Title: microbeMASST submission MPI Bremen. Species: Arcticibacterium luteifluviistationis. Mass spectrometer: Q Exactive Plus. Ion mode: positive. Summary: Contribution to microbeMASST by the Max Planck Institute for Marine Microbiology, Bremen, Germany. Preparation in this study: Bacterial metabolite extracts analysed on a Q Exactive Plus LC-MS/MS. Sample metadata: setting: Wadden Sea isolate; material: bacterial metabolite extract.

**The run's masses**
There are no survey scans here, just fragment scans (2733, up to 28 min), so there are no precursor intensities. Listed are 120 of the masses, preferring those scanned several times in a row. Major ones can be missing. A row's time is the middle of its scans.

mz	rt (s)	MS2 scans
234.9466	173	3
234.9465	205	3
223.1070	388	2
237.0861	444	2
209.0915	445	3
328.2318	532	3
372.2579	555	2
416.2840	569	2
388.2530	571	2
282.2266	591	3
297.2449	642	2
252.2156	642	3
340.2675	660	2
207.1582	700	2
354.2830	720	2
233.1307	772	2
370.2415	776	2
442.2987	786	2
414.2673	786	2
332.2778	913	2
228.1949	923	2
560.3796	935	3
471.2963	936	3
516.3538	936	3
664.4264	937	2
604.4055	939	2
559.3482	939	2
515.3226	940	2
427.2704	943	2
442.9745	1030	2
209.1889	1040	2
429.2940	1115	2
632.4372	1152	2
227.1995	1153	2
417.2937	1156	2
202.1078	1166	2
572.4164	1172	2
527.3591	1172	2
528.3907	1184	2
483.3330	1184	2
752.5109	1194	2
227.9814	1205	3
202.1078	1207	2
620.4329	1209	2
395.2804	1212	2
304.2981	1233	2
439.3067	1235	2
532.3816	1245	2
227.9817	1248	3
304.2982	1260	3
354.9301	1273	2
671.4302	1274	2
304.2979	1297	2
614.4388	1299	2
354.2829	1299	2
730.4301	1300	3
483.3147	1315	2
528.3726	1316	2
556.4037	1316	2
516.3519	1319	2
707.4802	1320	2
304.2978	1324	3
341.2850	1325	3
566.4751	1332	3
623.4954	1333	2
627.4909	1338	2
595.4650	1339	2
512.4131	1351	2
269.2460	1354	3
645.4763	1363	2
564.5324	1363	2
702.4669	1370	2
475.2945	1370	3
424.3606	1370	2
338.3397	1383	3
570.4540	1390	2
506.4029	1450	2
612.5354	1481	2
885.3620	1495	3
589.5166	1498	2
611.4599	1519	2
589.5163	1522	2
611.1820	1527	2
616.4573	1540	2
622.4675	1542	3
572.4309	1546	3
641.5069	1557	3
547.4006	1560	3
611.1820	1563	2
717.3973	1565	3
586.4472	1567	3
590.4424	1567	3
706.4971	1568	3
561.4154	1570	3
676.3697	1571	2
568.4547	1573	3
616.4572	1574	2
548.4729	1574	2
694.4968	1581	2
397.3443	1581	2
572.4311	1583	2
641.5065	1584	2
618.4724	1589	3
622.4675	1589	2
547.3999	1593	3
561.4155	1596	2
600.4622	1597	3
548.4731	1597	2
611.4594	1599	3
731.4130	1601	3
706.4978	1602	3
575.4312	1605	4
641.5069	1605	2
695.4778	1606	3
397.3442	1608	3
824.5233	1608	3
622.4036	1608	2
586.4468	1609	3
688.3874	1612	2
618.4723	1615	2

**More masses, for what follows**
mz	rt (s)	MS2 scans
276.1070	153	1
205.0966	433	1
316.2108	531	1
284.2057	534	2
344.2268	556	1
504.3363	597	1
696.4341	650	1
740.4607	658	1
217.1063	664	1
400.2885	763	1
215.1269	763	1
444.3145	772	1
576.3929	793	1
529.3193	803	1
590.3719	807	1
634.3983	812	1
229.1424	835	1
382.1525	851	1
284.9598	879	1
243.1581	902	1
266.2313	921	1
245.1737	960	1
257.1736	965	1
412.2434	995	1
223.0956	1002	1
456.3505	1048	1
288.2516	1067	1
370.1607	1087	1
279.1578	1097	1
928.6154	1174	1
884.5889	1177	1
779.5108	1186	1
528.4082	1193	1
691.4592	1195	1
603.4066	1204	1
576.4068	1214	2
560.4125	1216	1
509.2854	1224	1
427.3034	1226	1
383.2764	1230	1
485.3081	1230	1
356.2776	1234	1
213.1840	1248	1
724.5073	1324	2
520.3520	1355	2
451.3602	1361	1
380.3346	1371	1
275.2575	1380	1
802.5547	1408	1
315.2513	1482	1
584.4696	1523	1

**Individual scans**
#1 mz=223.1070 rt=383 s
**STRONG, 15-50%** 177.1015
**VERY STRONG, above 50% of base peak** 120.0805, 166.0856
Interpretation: Glycyl-phenylalanine, NCC(=O)NC(Cc1ccccc1)C(=O)O or a close isomer (C11H14N2O3, [M+H]+).
Peaks: 177.1015 = C10H13N2O+ (loss of CH2O2); 166.0856 = C9H12NO2+ (loss of C2H3NO); 120.0805 = C8H10N+

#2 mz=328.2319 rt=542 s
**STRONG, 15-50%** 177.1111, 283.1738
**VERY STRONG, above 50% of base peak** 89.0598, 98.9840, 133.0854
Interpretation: [M+NH4]+ of C14H30O7; best candidate, uncertain: CCOCCOCCOCCOCCOCCOCCO.
Possible structures for C14H30O7 [M+NH4]+ (probability): CCOCCOCCOCCOCCOCCOCCO, p=0.51; something else, p=0.49
Peaks: 283.1738 = C12H27O7+ (loss of C2H7N); 177.1111 = C8H17O4+; 133.0854 = C6H13O3+; 89.0598 = C4H9O2+

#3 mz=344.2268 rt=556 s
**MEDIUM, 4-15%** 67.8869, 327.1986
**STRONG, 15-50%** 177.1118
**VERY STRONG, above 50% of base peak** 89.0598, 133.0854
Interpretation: Best structure, with high confidence: heptaethylene glycol, OCCOCCOCCOCCOCCOCCOCCO (C14H30O8, [M+NH4]+). Likely class: Organooxygen compounds.
Possible structures for C14H30O8 [M+NH4]+ (probability): heptaethylene glycol, OCCOCCOCCOCCOCCOCCOCCO, p=0.95; something else, p=0.05
Peaks: 177.1118 = C8H17O4+ (*CCOCCOCCOCCO); 133.0854 = C6H13O3+ (*CCOCCOCCO); 89.0598 = C4H9O2+ (*CCOCCO)

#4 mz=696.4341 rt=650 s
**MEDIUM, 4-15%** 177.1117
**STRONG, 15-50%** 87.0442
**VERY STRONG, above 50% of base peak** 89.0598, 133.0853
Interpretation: [M+NH4]+ of C30H62O16, probably HO-PEG15-OH, OCCOCCOCCOCCOCCOCCOCCOCCOCCOCCOCCOCCOCCOCCOCCO.
Possible structures for C30H62O16 [M+NH4]+ (probability): HO-PEG15-OH, OCCOCCOCCOCCOCCOCCOCCOCCOCCOCCOCCOCCOCCOCCOCCO, p=0.89; something else, p=0.11
Peaks: 177.1117 = C8H17O4+ (*CCOCCOCCOCCO); 133.0853 = C6H13O3+ (*CCOCCOCCO); 89.0598 = C4H9O2+ (*CCOCCO); 87.0442 = C4H7O2+

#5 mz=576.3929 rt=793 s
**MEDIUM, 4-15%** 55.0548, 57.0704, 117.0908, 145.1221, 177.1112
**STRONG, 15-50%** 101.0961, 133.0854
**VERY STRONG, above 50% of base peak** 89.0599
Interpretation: [M+NH4]+ of C26H54O12; best candidate, uncertain: CCCCOCCOCCOCCOCCOCCOCCOCCOCCOCCOCCOCCO.
Possible structures for C26H54O12 [M+NH4]+ (probability): CCCCOCCOCCOCCOCCOCCOCCOCCOCCOCCOCCOCCO, p=0.67; something else, p=0.33
Peaks: 177.1112 = C8H17O4+; 145.1221 = C8H17O2+; 133.0854 = C6H13O3+; 117.0908 = C6H13O2+; 101.0961 = C6H13O+; 89.0599 = C4H9O2+; 57.0704 = C4H9+; 55.0548 = C4H7+

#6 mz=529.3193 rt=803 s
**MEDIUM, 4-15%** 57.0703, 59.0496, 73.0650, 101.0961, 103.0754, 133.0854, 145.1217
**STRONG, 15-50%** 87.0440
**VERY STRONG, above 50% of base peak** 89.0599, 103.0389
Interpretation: [M+H]+ of C24H48O12; best candidate, uncertain: CCCCOCCOCCOCCOCCOCCOCCOCCOCCOCCOCC(=O)O.
Possible structures for C24H48O12 [M+H]+ (probability): CCCCOCCOCCOCCOCCOCCOCCOCCOCCOCCOCC(=O)O, p=0.53; something else, p=0.47
Peaks: 145.1217 = C8H17O2+; 133.0854 = C6H13O3+; 103.0754 = C5H11O2+; 103.0389 = C4H7O3+; 101.0961 = C6H13O+; 89.0599 = C4H9O2+; 87.0440 = C4H7O2+; 73.0650 = C4H9O+; 59.0496 = C3H7O+; 57.0703 = C4H9+

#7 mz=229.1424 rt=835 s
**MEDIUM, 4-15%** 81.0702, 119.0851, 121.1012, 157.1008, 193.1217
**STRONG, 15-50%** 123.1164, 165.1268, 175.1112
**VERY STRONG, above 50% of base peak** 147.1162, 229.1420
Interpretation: Tentative: FA 12:2;O2 (C12H20O4, [M+H]+).
Peaks: 229.1420 = precursor; 193.1217 = C12H17O2+ (loss of 2 H2O); 175.1112 = C12H15O+ (loss of 3 H2O); 165.1268 = C11H17O+ (loss of CH2O2 + H2O); 157.1008 = C12H13+; 147.1162 = C11H15+; 123.1164 = C9H15+; 121.1012 = C9H13+; 119.0851 = C9H11+; 81.0702 = C6H9+

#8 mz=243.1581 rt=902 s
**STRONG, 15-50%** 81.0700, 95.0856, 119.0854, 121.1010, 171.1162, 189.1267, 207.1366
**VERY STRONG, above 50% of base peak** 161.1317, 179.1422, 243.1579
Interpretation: Tentatively the lipid FA 13:2;O2 (C13H22O4, [M+H]+).
Peaks: 243.1579 = precursor; 207.1366 = C13H19O2+ (loss of 2 H2O); 189.1267 = C13H17O+ (loss of 3 H2O); 179.1422 = C12H19O+ (loss of CH2O2 + H2O); 171.1162 = C13H15+; 161.1317 = C12H17+; 121.1010 = C9H13+; 119.0854 = C9H11+; 95.0856 = C7H11+; 81.0700 = C6H9+

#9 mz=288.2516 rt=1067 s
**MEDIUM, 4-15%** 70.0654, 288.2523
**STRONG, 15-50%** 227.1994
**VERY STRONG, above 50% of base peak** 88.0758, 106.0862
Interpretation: [M+H]+ of Lauryl diethanolamide (C16H33NO3); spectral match. CCCCCCCCCCCC(=O)N(CCO)CCO The spectrum does not place double bonds or branches.
Peaks: 288.2523 = precursor; 227.1994 = C14H27O2+ (loss of C2H7NO); 106.0862 = C4H12NO2+; 88.0758 = C4H10NO+; 70.0654 = C4H8N+

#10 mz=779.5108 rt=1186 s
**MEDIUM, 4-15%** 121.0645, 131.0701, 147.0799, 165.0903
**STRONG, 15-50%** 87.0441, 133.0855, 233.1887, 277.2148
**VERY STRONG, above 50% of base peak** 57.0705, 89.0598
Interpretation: [M+H]+ of C40H74O14; best candidate, uncertain: Triton X-100.13, CC(C)(C)CC(C)(C)c1ccc(OCCOCCOCCOCCOCCOCCOCCOCCOCCOCCOCCOCCOCCO)cc1. Likely class: Benzene and substituted derivatives.
Possible structures for C40H74O14 [M+H]+ (probability): Triton X-100.13, CC(C)(C)CC(C)(C)c1ccc(OCCOCCOCCOCCOCCOCCOCCOCCOCCOCCOCCOCCOCCO)cc1, p=0.54; CCCCCCCCc1ccc(OCCOCCOCCOCCOCCOCCOCCOCCOCCOCCOCCOCCOCCO)cc1, p=0.05; something else, p=0.41
Peaks: 277.2148 = C18H29O2+; 233.1887 = C16H25O+; 165.0903 = C10H13O2+; 147.0799 = C10H11O+; 133.0855 = C6H13O3+; 131.0701 = C6H11O3+; 121.0645 = C8H9O+; 89.0598 = C4H9O2+; 87.0441 = C4H7O2+; 57.0705 = C4H9+

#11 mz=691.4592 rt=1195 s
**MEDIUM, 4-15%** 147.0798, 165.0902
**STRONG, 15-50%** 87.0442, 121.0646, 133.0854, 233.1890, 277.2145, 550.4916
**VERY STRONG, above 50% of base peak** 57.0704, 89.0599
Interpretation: [M+H]+ of C36H66O12; best candidate, uncertain: Octoxynol-11, CC(C)(C)CC(C)(C)c1ccc(OCCOCCOCCOCCOCCOCCOCCOCCOCCOCCOCCO)cc1. Likely class: Benzene and substituted derivatives.
Possible structures for C36H66O12 [M+H]+ (probability): Octoxynol-11, CC(C)(C)CC(C)(C)c1ccc(OCCOCCOCCOCCOCCOCCOCCOCCOCCOCCOCCO)cc1, p=0.53; CCCCCCCCc1ccc(OCCOCCOCCOCCOCCOCCOCCOCCOCCOCCOCCO)cc1, p=0.05; something else, p=0.42
Peaks: 233.1890 = C16H25O+; 165.0902 = C10H13O2+; 147.0798 = C10H11O+; 133.0854 = C6H13O3+; 121.0646 = C8H9O+; 89.0599 = C4H9O2+; 87.0442 = C4H7O2+; 57.0704 = C4H9+

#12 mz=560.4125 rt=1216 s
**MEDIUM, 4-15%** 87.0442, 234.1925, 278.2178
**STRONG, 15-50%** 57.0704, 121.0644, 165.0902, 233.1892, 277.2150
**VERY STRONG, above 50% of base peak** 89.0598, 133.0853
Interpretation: [M+NH4]+ of C30H54O8; best candidate, uncertain: CCOCCOCCOCCOCCOCCOCCOCCOc1ccc(C(C)(C)CC(C)(C)C)cc1.
Possible structures for C30H54O8 [M+NH4]+ (probability): CCOCCOCCOCCOCCOCCOCCOCCOc1ccc(C(C)(C)CC(C)(C)C)cc1, p=0.54; something else, p=0.46
Peaks: 277.2150 = C18H29O2+; 233.1892 = C16H25O+; 165.0902 = C10H13O2+; 121.0644 = C8H9O+; 87.0442 = C4H7O2+; 57.0704 = C4H9+

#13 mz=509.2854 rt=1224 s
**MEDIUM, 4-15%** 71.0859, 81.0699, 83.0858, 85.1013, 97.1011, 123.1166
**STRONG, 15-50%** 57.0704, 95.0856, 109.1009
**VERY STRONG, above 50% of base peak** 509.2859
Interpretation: [M+K]+ of C26H46O7; best candidate, uncertain: CC(C)(C)CC(C)(C)c1ccc(OCCOCCOCCOCCOCCOCCO)cc1. This ion alone may not settle the call.
Peaks: 509.2859 = precursor; 123.1166 = C9H15+; 109.1009 = C8H13+; 97.1011 = C7H13+; 95.0856 = C7H11+; 85.1013 = C6H13+; 83.0858 = C6H11+; 81.0699 = C6H9+; 71.0859 = C5H11+; 57.0704 = C4H9+

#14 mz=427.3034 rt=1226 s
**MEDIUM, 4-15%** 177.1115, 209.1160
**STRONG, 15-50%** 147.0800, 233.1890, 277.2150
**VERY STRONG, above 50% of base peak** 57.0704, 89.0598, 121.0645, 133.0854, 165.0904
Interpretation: [M+H]+ of C24H42O6; best candidate, uncertain: CC(C)(C)CC(C)(C)c1ccc(OCCOCCOCCOCCOCCO)cc1.
Possible structures for C24H42O6 [M+H]+ (probability): CC(C)(C)CC(C)(C)c1ccc(OCCOCCOCCOCCOCCO)cc1, p=0.69; something else, p=0.31
Peaks: 277.2150 = C18H29O2+; 233.1890 = C16H25O+; 209.1160 = C12H17O3+; 165.0904 = C10H13O2+; 147.0800 = C10H11O+; 121.0645 = C8H9O+; 57.0704 = C4H9+

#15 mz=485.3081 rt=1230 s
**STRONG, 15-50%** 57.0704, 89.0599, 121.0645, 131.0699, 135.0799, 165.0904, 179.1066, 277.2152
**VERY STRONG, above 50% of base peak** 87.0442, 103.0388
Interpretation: [M+H]+ of C26H44O8; a weak lead is CCCCCCCCc1ccc(OCCOCCOCCOCCOCCOCC(=O)O)cc1 or something close to it.
Peaks: 277.2152 = C18H29O2+; 179.1066 = C11H15O2+; 165.0904 = C10H13O2+; 135.0799 = C9H11O+; 131.0699 = C6H11O3+; 121.0645 = C8H9O+; 103.0388 = C4H7O3+; 89.0599 = C4H9O2+; 87.0442 = C4H7O2+; 57.0704 = C4H9+

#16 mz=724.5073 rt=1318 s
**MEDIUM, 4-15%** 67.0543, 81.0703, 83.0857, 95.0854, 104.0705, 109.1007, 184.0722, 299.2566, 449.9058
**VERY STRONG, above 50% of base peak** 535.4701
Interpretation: PG 31:1, C37H71O10P, [M+NH4]+; phosphatidylglycerol (or its isomer BMP) by its class-specific fragments.
Peaks: 535.4701 = C34H63O4+; 299.2566 = C18H35O3+; 109.1007 = C8H13+; 104.0705 = C4H10NO2+; 95.0854 = C7H11+; 83.0857 = C6H11+; 81.0703 = C6H9+; 67.0543 = C5H7+

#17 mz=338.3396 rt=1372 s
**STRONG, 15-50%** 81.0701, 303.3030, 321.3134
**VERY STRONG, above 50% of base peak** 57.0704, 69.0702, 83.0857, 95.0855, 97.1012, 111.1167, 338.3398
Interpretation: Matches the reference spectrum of FA 22:1 amide: C22H43NO, ion [M+H]+. The chain is known only by its carbons and double bonds.
Peaks: 338.3398 = precursor; 321.3134 = C22H41O+ (loss of NH3); 303.3030 = C22H39+ (loss of H2O + NH3); 111.1167 = C8H15+; 97.1012 = C7H13+; 95.0855 = C7H11+; 83.0857 = C6H11+; 81.0701 = C6H9+; 69.0702 = C5H9+; 57.0704 = C4H9+

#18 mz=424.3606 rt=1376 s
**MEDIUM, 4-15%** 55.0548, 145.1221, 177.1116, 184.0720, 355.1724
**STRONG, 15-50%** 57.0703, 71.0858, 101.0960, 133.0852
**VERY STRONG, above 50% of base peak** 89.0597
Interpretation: [M+NH4]+ of C22H46O6; probably Laureth-5, CCCCCCCCCCCCOCCOCCOCCOCCOCCO or a near isomer.
Peaks: 145.1221 = C8H17O2+; 101.0960 = C6H13O+; 71.0858 = C5H11+; 57.0703 = C4H9+; 55.0548 = C4H7+

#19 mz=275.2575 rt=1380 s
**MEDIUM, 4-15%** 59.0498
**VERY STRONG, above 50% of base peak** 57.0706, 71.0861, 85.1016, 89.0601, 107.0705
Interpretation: [M+H]+ of C16H34O3; probably 2-(2-dodecoxyethoxy)ethanol, CCCCCCCCCCCCOCCOCCO or a near isomer. Likely class: Organooxygen compounds.
Peaks: 107.0705 = C4H11O3+; 85.1016 = C6H13+; 71.0861 = C5H11+; 59.0498 = C3H7O+; 57.0706 = C4H9+

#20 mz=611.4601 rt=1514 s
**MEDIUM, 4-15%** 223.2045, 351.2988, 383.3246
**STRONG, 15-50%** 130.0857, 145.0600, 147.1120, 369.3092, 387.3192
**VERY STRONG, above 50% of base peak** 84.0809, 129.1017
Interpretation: [M+H]+ of C34H62N2O7; a weak lead is CCCCC=CCCCCCCCC(=O)OC(CCCCCCC)CCCCCCC(=O)NCC(=O)NC(CO)C(=O)O or something close to it. Likely class: Carboxylic acids and derivatives.
Possible structures for C34H62N2O7 [M+H]+ (probability): CCCCC=CCCCCCCCC(=O)OC(CCCCCCC)CCCCCCC(=O)NCC(=O)NC(CO)C(=O)O, p=0.16; something else, p=0.84
Peaks: 383.3246 = C22H43N2O3+; 369.3092 = C21H41N2O3+; 351.2988 = C21H39N2O2+; 223.2045 = C15H27O+; 147.1120 = C6H15N2O2+; 145.0600 = C5H9N2O3+; 130.0857 = C6H12NO2+; 129.1017 = C6H13N2O+; 84.0809 = C5H10N+

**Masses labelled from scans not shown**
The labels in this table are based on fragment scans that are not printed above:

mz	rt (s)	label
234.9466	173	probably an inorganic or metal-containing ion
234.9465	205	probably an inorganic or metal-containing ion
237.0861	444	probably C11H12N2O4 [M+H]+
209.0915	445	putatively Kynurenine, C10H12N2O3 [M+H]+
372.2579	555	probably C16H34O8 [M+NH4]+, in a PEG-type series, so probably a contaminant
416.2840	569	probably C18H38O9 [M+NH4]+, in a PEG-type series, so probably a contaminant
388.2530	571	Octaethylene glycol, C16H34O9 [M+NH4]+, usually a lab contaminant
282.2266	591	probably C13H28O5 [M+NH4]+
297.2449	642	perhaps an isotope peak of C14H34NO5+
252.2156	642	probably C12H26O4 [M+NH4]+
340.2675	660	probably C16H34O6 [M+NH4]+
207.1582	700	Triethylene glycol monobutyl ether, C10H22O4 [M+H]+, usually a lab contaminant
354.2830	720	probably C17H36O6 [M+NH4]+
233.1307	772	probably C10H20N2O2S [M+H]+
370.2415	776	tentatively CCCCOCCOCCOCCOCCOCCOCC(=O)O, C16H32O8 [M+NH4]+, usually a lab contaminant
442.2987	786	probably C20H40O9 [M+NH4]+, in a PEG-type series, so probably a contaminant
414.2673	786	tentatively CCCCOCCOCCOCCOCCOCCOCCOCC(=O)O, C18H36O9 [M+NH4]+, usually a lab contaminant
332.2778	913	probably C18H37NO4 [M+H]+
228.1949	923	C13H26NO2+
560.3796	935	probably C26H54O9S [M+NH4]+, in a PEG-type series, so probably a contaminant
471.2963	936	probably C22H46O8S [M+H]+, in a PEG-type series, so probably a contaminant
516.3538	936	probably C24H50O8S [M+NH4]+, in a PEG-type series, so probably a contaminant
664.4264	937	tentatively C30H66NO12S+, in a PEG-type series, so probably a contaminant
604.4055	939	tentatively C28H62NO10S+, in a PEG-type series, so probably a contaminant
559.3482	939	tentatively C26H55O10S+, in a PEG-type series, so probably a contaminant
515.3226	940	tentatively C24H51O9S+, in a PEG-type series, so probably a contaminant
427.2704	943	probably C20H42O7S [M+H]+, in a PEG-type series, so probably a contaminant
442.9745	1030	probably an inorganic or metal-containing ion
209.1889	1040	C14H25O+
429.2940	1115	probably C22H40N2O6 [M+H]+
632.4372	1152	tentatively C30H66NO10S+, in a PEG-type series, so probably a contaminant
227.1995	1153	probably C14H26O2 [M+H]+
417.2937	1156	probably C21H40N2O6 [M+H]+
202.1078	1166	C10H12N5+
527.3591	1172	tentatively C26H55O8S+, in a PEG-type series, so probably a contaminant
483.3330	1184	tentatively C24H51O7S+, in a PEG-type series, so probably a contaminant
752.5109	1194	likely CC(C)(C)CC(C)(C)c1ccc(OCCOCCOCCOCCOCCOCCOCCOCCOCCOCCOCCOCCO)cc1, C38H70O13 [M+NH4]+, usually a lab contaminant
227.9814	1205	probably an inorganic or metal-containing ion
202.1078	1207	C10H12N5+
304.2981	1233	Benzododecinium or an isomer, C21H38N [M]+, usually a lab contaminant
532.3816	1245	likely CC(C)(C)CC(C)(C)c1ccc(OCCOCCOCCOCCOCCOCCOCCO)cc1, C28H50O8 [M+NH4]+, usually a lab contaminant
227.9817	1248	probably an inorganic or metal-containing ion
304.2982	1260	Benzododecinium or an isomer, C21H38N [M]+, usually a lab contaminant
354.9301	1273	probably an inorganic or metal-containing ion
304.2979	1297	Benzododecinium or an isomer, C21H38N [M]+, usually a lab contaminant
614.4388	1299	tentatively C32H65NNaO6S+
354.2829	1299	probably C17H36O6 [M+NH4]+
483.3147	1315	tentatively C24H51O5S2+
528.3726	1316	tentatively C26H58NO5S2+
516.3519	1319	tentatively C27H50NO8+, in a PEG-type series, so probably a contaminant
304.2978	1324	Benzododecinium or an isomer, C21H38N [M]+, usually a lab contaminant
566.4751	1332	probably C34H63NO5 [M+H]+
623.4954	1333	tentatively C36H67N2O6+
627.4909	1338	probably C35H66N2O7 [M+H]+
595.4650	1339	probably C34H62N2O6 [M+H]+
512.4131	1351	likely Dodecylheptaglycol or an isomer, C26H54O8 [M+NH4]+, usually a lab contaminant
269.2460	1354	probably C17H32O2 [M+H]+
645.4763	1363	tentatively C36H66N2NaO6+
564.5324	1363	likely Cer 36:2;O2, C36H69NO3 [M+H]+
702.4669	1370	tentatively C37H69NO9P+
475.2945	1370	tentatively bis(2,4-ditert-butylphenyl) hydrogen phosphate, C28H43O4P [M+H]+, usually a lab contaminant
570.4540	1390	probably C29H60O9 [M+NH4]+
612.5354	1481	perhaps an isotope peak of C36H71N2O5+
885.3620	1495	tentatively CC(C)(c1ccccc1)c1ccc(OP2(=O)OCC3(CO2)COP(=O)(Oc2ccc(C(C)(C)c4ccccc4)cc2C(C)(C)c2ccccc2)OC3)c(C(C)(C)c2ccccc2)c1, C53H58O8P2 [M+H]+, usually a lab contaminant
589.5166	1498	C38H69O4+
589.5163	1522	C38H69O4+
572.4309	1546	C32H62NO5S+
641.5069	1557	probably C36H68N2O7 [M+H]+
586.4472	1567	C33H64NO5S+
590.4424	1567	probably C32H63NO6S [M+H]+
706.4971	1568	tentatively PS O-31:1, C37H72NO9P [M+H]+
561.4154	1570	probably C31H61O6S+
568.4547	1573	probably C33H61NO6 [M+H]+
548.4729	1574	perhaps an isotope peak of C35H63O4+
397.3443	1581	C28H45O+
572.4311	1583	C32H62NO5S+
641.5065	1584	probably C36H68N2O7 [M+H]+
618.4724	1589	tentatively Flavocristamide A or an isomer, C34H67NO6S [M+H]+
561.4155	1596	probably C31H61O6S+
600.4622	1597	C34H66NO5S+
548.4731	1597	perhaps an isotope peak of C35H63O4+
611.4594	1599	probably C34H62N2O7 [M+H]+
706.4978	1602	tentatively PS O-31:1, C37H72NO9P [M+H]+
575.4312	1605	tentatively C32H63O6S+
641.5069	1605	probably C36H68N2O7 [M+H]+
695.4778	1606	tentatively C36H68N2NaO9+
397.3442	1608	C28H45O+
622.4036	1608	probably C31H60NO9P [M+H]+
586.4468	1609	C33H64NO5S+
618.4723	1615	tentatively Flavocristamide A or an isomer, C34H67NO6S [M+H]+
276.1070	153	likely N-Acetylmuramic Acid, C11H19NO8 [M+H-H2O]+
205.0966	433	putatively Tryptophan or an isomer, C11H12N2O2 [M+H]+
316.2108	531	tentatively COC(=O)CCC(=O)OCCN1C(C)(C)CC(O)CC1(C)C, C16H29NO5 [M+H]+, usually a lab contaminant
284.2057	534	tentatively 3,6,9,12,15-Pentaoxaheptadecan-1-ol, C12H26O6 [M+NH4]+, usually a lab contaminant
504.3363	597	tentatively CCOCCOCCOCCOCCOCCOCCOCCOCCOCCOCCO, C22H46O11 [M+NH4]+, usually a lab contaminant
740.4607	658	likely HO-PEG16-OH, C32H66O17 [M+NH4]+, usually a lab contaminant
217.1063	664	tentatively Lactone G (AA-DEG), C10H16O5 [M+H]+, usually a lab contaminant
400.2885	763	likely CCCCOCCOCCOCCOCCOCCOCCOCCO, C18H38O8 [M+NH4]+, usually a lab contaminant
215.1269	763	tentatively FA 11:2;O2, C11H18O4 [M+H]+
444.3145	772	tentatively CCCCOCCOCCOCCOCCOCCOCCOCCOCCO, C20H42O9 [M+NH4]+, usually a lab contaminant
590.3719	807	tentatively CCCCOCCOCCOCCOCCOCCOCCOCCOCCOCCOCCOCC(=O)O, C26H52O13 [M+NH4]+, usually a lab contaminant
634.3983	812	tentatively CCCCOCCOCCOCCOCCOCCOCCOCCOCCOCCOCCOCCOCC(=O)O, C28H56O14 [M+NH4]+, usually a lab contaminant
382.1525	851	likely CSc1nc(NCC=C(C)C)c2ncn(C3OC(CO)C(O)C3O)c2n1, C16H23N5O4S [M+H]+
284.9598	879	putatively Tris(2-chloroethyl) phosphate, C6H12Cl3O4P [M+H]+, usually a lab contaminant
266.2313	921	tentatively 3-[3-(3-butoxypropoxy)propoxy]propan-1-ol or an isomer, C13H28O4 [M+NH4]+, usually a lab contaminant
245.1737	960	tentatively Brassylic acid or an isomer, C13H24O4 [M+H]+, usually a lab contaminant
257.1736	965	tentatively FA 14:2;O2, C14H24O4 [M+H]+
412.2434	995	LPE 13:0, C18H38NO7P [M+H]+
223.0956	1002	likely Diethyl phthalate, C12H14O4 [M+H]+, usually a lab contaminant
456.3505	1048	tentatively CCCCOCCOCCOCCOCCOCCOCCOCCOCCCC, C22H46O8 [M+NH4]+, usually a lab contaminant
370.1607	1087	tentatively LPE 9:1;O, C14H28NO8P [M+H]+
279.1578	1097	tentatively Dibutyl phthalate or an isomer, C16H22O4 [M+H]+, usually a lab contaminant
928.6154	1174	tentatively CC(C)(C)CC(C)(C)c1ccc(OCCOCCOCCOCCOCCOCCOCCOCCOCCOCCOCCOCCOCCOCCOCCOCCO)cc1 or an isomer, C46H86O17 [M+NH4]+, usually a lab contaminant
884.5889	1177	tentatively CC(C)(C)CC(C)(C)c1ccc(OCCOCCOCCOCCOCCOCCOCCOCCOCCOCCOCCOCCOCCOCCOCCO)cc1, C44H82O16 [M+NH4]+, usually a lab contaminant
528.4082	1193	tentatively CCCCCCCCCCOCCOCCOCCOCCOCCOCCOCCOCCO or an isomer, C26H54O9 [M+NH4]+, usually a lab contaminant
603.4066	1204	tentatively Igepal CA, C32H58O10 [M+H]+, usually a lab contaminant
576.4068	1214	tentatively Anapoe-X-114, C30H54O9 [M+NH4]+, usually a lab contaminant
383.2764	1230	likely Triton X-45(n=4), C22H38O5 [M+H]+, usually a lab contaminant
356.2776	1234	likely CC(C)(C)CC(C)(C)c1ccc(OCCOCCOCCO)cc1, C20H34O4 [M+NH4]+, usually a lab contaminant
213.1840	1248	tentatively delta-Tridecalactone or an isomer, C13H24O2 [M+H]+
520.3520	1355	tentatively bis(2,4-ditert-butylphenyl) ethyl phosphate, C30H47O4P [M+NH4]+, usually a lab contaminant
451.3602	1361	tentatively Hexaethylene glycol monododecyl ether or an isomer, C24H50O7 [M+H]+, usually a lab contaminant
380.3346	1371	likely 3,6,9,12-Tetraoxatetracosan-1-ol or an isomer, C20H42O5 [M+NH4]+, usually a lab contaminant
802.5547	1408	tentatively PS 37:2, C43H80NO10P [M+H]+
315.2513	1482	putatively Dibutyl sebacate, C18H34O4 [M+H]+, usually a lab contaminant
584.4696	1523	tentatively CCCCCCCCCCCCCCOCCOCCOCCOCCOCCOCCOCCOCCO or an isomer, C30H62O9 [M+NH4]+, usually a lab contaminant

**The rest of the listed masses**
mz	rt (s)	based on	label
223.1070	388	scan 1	Glycyl-phenylalanine or an isomer, C11H14N2O3 [M+H]+
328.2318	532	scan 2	tentatively CCOCCOCCOCCOCCOCCOCCO, C14H30O7 [M+NH4]+, usually a lab contaminant
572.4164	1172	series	likely an ethoxylated polymer, one of a series 44.026 Da apart in neutral mass
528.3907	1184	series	likely an ethoxylated polymer, one of a series 44.026 Da apart in neutral mass
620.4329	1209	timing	probably [M+NH4]+ of the molecule that gives 603.4066 (tentatively Igepal CA), usually a lab contaminant
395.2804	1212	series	likely an ethoxylated polymer, one of a series 44.026 Da apart in neutral mass
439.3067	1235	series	likely an ethoxylated polymer, one of a series 44.026 Da apart in neutral mass
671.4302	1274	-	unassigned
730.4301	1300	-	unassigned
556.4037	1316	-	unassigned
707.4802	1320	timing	probably [M+H]+ of the molecule that gives 724.5073 (PG 31:1 or its isomer BMP)
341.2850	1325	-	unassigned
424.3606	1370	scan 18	likely Laureth-5 or an isomer, C22H46O6 [M+NH4]+, usually a lab contaminant
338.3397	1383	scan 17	putatively FA 22:1 amide, C22H43NO [M+H]+, usually a lab contaminant
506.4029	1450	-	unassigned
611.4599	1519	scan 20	tentatively CCCCC=CCCCCCCCC(=O)OC(CCCCCCC)CCCCCCC(=O)NCC(=O)NC(CO)C(=O)O or an isomer, C34H62N2O7 [M+H]+
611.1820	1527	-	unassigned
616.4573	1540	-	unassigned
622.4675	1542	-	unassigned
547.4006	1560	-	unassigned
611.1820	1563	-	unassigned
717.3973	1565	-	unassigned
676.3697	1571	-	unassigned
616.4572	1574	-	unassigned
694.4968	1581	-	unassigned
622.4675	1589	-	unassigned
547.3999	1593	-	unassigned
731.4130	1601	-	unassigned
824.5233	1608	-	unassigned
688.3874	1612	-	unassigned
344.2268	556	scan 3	heptaethylene glycol, C14H30O8 [M+NH4]+, usually a lab contaminant
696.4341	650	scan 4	likely HO-PEG15-OH, C30H62O16 [M+NH4]+, usually a lab contaminant
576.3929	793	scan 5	tentatively CCCCOCCOCCOCCOCCOCCOCCOCCOCCOCCOCCOCCO, C26H54O12 [M+NH4]+, usually a lab contaminant
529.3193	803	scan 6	tentatively CCCCOCCOCCOCCOCCOCCOCCOCCOCCOCCOCC(=O)O, C24H48O12 [M+H]+, usually a lab contaminant
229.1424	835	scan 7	tentatively FA 12:2;O2 or an isomer, C12H20O4 [M+H]+
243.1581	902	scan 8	tentatively FA 13:2;O2, C13H22O4 [M+H]+
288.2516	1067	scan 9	putatively Lauryl diethanolamide or an isomer, C16H33NO3 [M+H]+, usually a lab contaminant
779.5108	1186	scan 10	tentatively Triton X-100.13, C40H74O14 [M+H]+, usually a lab contaminant
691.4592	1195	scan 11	tentatively Octoxynol-11, C36H66O12 [M+H]+, usually a lab contaminant
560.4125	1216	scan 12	tentatively CCOCCOCCOCCOCCOCCOCCOCCOc1ccc(C(C)(C)CC(C)(C)C)cc1, C30H54O8 [M+NH4]+, usually a lab contaminant
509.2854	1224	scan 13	tentatively CC(C)(C)CC(C)(C)c1ccc(OCCOCCOCCOCCOCCOCCO)cc1, C26H46O7 [M+K]+, usually a lab contaminant
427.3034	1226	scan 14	tentatively CC(C)(C)CC(C)(C)c1ccc(OCCOCCOCCOCCOCCO)cc1, C24H42O6 [M+H]+, usually a lab contaminant
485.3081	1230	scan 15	tentatively CCCCCCCCc1ccc(OCCOCCOCCOCCOCCOCC(=O)O)cc1 or an isomer, C26H44O8 [M+H]+, usually a lab contaminant
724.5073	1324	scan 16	PG 31:1 or its isomer BMP, C37H71O10P [M+NH4]+
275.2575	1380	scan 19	likely 2-(2-dodecoxyethoxy)ethanol or an isomer, C16H34O3 [M+H]+, usually a lab contaminant

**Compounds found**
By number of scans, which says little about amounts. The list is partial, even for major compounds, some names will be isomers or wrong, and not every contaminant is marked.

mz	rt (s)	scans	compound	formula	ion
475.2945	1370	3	tentatively bis(2,4-ditert-butylphenyl) hydrogen phosphate, usually a lab contaminant	C28H43O4P	[M+H]+
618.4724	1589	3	tentatively Flavocristamide A or an isomer	C34H67NO6S	[M+H]+
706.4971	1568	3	tentatively PS O-31:1	C37H72NO9P	[M+H]+
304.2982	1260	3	Benzododecinium or an isomer, usually a lab contaminant	C21H38N	[M]+
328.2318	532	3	tentatively CCOCCOCCOCCOCCOCCOCCO, usually a lab contaminant	C14H30O7	[M+NH4]+
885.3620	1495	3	tentatively CC(C)(c1ccccc1)c1ccc(OP2(=O)OCC3(CO2)COP(=O)(Oc2ccc(C(C)(C)c4ccccc4)cc2C(C)(C)c2ccccc2)OC3)c(C(C)(C)c2ccccc2)c1, usually a lab contaminant	C53H58O8P2	[M+H]+
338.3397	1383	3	putatively FA 22:1 amide, usually a lab contaminant	C22H43NO	[M+H]+
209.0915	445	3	putatively Kynurenine	C10H12N2O3	[M+H]+
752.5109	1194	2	likely CC(C)(C)CC(C)(C)c1ccc(OCCOCCOCCOCCOCCOCCOCCOCCOCCOCCOCCOCCO)cc1, usually a lab contaminant	C38H70O13	[M+NH4]+
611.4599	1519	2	tentatively CCCCC=CCCCCCCCC(=O)OC(CCCCCCC)CCCCCCC(=O)NCC(=O)NC(CO)C(=O)O or an isomer	C34H62N2O7	[M+H]+
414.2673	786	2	tentatively CCCCOCCOCCOCCOCCOCCOCCOCC(=O)O, usually a lab contaminant	C18H36O9	[M+NH4]+
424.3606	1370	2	likely Laureth-5 or an isomer, usually a lab contaminant	C22H46O6	[M+NH4]+
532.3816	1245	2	likely CC(C)(C)CC(C)(C)c1ccc(OCCOCCOCCOCCOCCOCCOCCO)cc1, usually a lab contaminant	C28H50O8	[M+NH4]+
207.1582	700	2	Triethylene glycol monobutyl ether, usually a lab contaminant	C10H22O4	[M+H]+
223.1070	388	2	Glycyl-phenylalanine or an isomer	C11H14N2O3	[M+H]+
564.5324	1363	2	likely Cer 36:2;O2	C36H69NO3	[M+H]+
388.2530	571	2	Octaethylene glycol, usually a lab contaminant	C16H34O9	[M+NH4]+
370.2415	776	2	tentatively CCCCOCCOCCOCCOCCOCCOCC(=O)O, usually a lab contaminant	C16H32O8	[M+NH4]+
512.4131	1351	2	likely Dodecylheptaglycol or an isomer, usually a lab contaminant	C26H54O8	[M+NH4]+
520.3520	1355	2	tentatively bis(2,4-ditert-butylphenyl) ethyl phosphate, usually a lab contaminant	C30H47O4P	[M+NH4]+
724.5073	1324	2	PG 31:1 or its isomer BMP	C37H71O10P	[M+NH4]+
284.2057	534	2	tentatively 3,6,9,12,15-Pentaoxaheptadecan-1-ol, usually a lab contaminant	C12H26O6	[M+NH4]+
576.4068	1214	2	tentatively Anapoe-X-114, usually a lab contaminant	C30H54O9	[M+NH4]+
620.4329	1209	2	tentatively Igepal CA, usually a lab contaminant	C32H58O10	probably [M+NH4]+
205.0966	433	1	putatively Tryptophan or an isomer	C11H12N2O2	[M+H]+
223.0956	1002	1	likely Diethyl phthalate, usually a lab contaminant	C12H14O4	[M+H]+
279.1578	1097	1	tentatively Dibutyl phthalate or an isomer, usually a lab contaminant	C16H22O4	[M+H]+
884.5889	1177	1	tentatively CC(C)(C)CC(C)(C)c1ccc(OCCOCCOCCOCCOCCOCCOCCOCCOCCOCCOCCOCCOCCOCCOCCO)cc1, usually a lab contaminant	C44H82O16	[M+NH4]+
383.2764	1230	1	likely Triton X-45(n=4), usually a lab contaminant	C22H38O5	[M+H]+
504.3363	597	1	tentatively CCOCCOCCOCCOCCOCCOCCOCCOCCOCCOCCO, usually a lab contaminant	C22H46O11	[M+NH4]+
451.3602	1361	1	tentatively Hexaethylene glycol monododecyl ether or an isomer, usually a lab contaminant	C24H50O7	[M+H]+
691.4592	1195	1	tentatively Octoxynol-11, usually a lab contaminant	C36H66O12	[M+H]+
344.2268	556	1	heptaethylene glycol, usually a lab contaminant	C14H30O8	[M+NH4]+
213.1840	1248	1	tentatively delta-Tridecalactone or an isomer	C13H24O2	[M+H]+
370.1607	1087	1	tentatively LPE 9:1;O	C14H28NO8P	[M+H]+
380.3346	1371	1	likely 3,6,9,12-Tetraoxatetracosan-1-ol or an isomer, usually a lab contaminant	C20H42O5	[M+NH4]+
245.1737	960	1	tentatively Brassylic acid or an isomer, usually a lab contaminant	C13H24O4	[M+H]+
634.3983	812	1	tentatively CCCCOCCOCCOCCOCCOCCOCCOCCOCCOCCOCCOCCOCC(=O)O, usually a lab contaminant	C28H56O14	[M+NH4]+
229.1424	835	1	tentatively FA 12:2;O2 or an isomer	C12H20O4	[M+H]+
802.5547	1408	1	tentatively PS 37:2	C43H80NO10P	[M+H]+
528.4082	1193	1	tentatively CCCCCCCCCCOCCOCCOCCOCCOCCOCCOCCOCCO or an isomer, usually a lab contaminant	C26H54O9	[M+NH4]+
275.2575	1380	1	likely 2-(2-dodecoxyethoxy)ethanol or an isomer, usually a lab contaminant	C16H34O3	[M+H]+
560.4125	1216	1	tentatively CCOCCOCCOCCOCCOCCOCCOCCOc1ccc(C(C)(C)CC(C)(C)C)cc1, usually a lab contaminant	C30H54O8	[M+NH4]+
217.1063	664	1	tentatively Lactone G (AA-DEG), usually a lab contaminant	C10H16O5	[M+H]+
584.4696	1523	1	tentatively CCCCCCCCCCCCCCOCCOCCOCCOCCOCCOCCOCCOCCO or an isomer, usually a lab contaminant	C30H62O9	[M+NH4]+
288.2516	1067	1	putatively Lauryl diethanolamide or an isomer, usually a lab contaminant	C16H33NO3	[M+H]+
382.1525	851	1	likely CSc1nc(NCC=C(C)C)c2ncn(C3OC(CO)C(O)C3O)c2n1	C16H23N5O4S	[M+H]+
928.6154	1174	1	tentatively CC(C)(C)CC(C)(C)c1ccc(OCCOCCOCCOCCOCCOCCOCCOCCOCCOCCOCCOCCOCCOCCOCCOCCO)cc1 or an isomer, usually a lab contaminant	C46H86O17	[M+NH4]+
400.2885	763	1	likely CCCCOCCOCCOCCOCCOCCOCCOCCO, usually a lab contaminant	C18H38O8	[M+NH4]+
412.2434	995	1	LPE 13:0	C18H38NO7P	[M+H]+
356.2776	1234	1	likely CC(C)(C)CC(C)(C)c1ccc(OCCOCCOCCO)cc1, usually a lab contaminant	C20H34O4	[M+NH4]+
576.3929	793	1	tentatively CCCCOCCOCCOCCOCCOCCOCCOCCOCCOCCOCCOCCO, usually a lab contaminant	C26H54O12	[M+NH4]+
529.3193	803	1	tentatively CCCCOCCOCCOCCOCCOCCOCCOCCOCCOCCOCC(=O)O, usually a lab contaminant	C24H48O12	[M+H]+
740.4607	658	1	likely HO-PEG16-OH, usually a lab contaminant	C32H66O17	[M+NH4]+
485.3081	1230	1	tentatively CCCCCCCCc1ccc(OCCOCCOCCOCCOCCOCC(=O)O)cc1 or an isomer, usually a lab contaminant	C26H44O8	[M+H]+
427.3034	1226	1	tentatively CC(C)(C)CC(C)(C)c1ccc(OCCOCCOCCOCCOCCO)cc1, usually a lab contaminant	C24H42O6	[M+H]+
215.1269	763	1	tentatively FA 11:2;O2	C11H18O4	[M+H]+
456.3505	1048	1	tentatively CCCCOCCOCCOCCOCCOCCOCCOCCOCCCC, usually a lab contaminant	C22H46O8	[M+NH4]+
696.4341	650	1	likely HO-PEG15-OH, usually a lab contaminant	C30H62O16	[M+NH4]+
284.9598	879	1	putatively Tris(2-chloroethyl) phosphate, usually a lab contaminant	C6H12Cl3O4P	[M+H]+
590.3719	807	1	tentatively CCCCOCCOCCOCCOCCOCCOCCOCCOCCOCCOCCOCC(=O)O, usually a lab contaminant	C26H52O13	[M+NH4]+
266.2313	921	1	tentatively 3-[3-(3-butoxypropoxy)propoxy]propan-1-ol or an isomer, usually a lab contaminant	C13H28O4	[M+NH4]+
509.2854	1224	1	tentatively CC(C)(C)CC(C)(C)c1ccc(OCCOCCOCCOCCOCCOCCO)cc1, usually a lab contaminant	C26H46O7	[M+K]+
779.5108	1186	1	tentatively Triton X-100.13, usually a lab contaminant	C40H74O14	[M+H]+
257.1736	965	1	tentatively FA 14:2;O2	C14H24O4	[M+H]+
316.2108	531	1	tentatively COC(=O)CCC(=O)OCCN1C(C)(C)CC(O)CC1(C)C, usually a lab contaminant	C16H29NO5	[M+H]+
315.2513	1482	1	putatively Dibutyl sebacate, usually a lab contaminant	C18H34O4	[M+H]+
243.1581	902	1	tentatively FA 13:2;O2	C13H22O4	[M+H]+
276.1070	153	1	likely N-Acetylmuramic Acid	C11H19NO8	[M+H-H2O]+
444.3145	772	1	tentatively CCCCOCCOCCOCCOCCOCCOCCOCCOCCO, usually a lab contaminant	C20H42O9	[M+NH4]+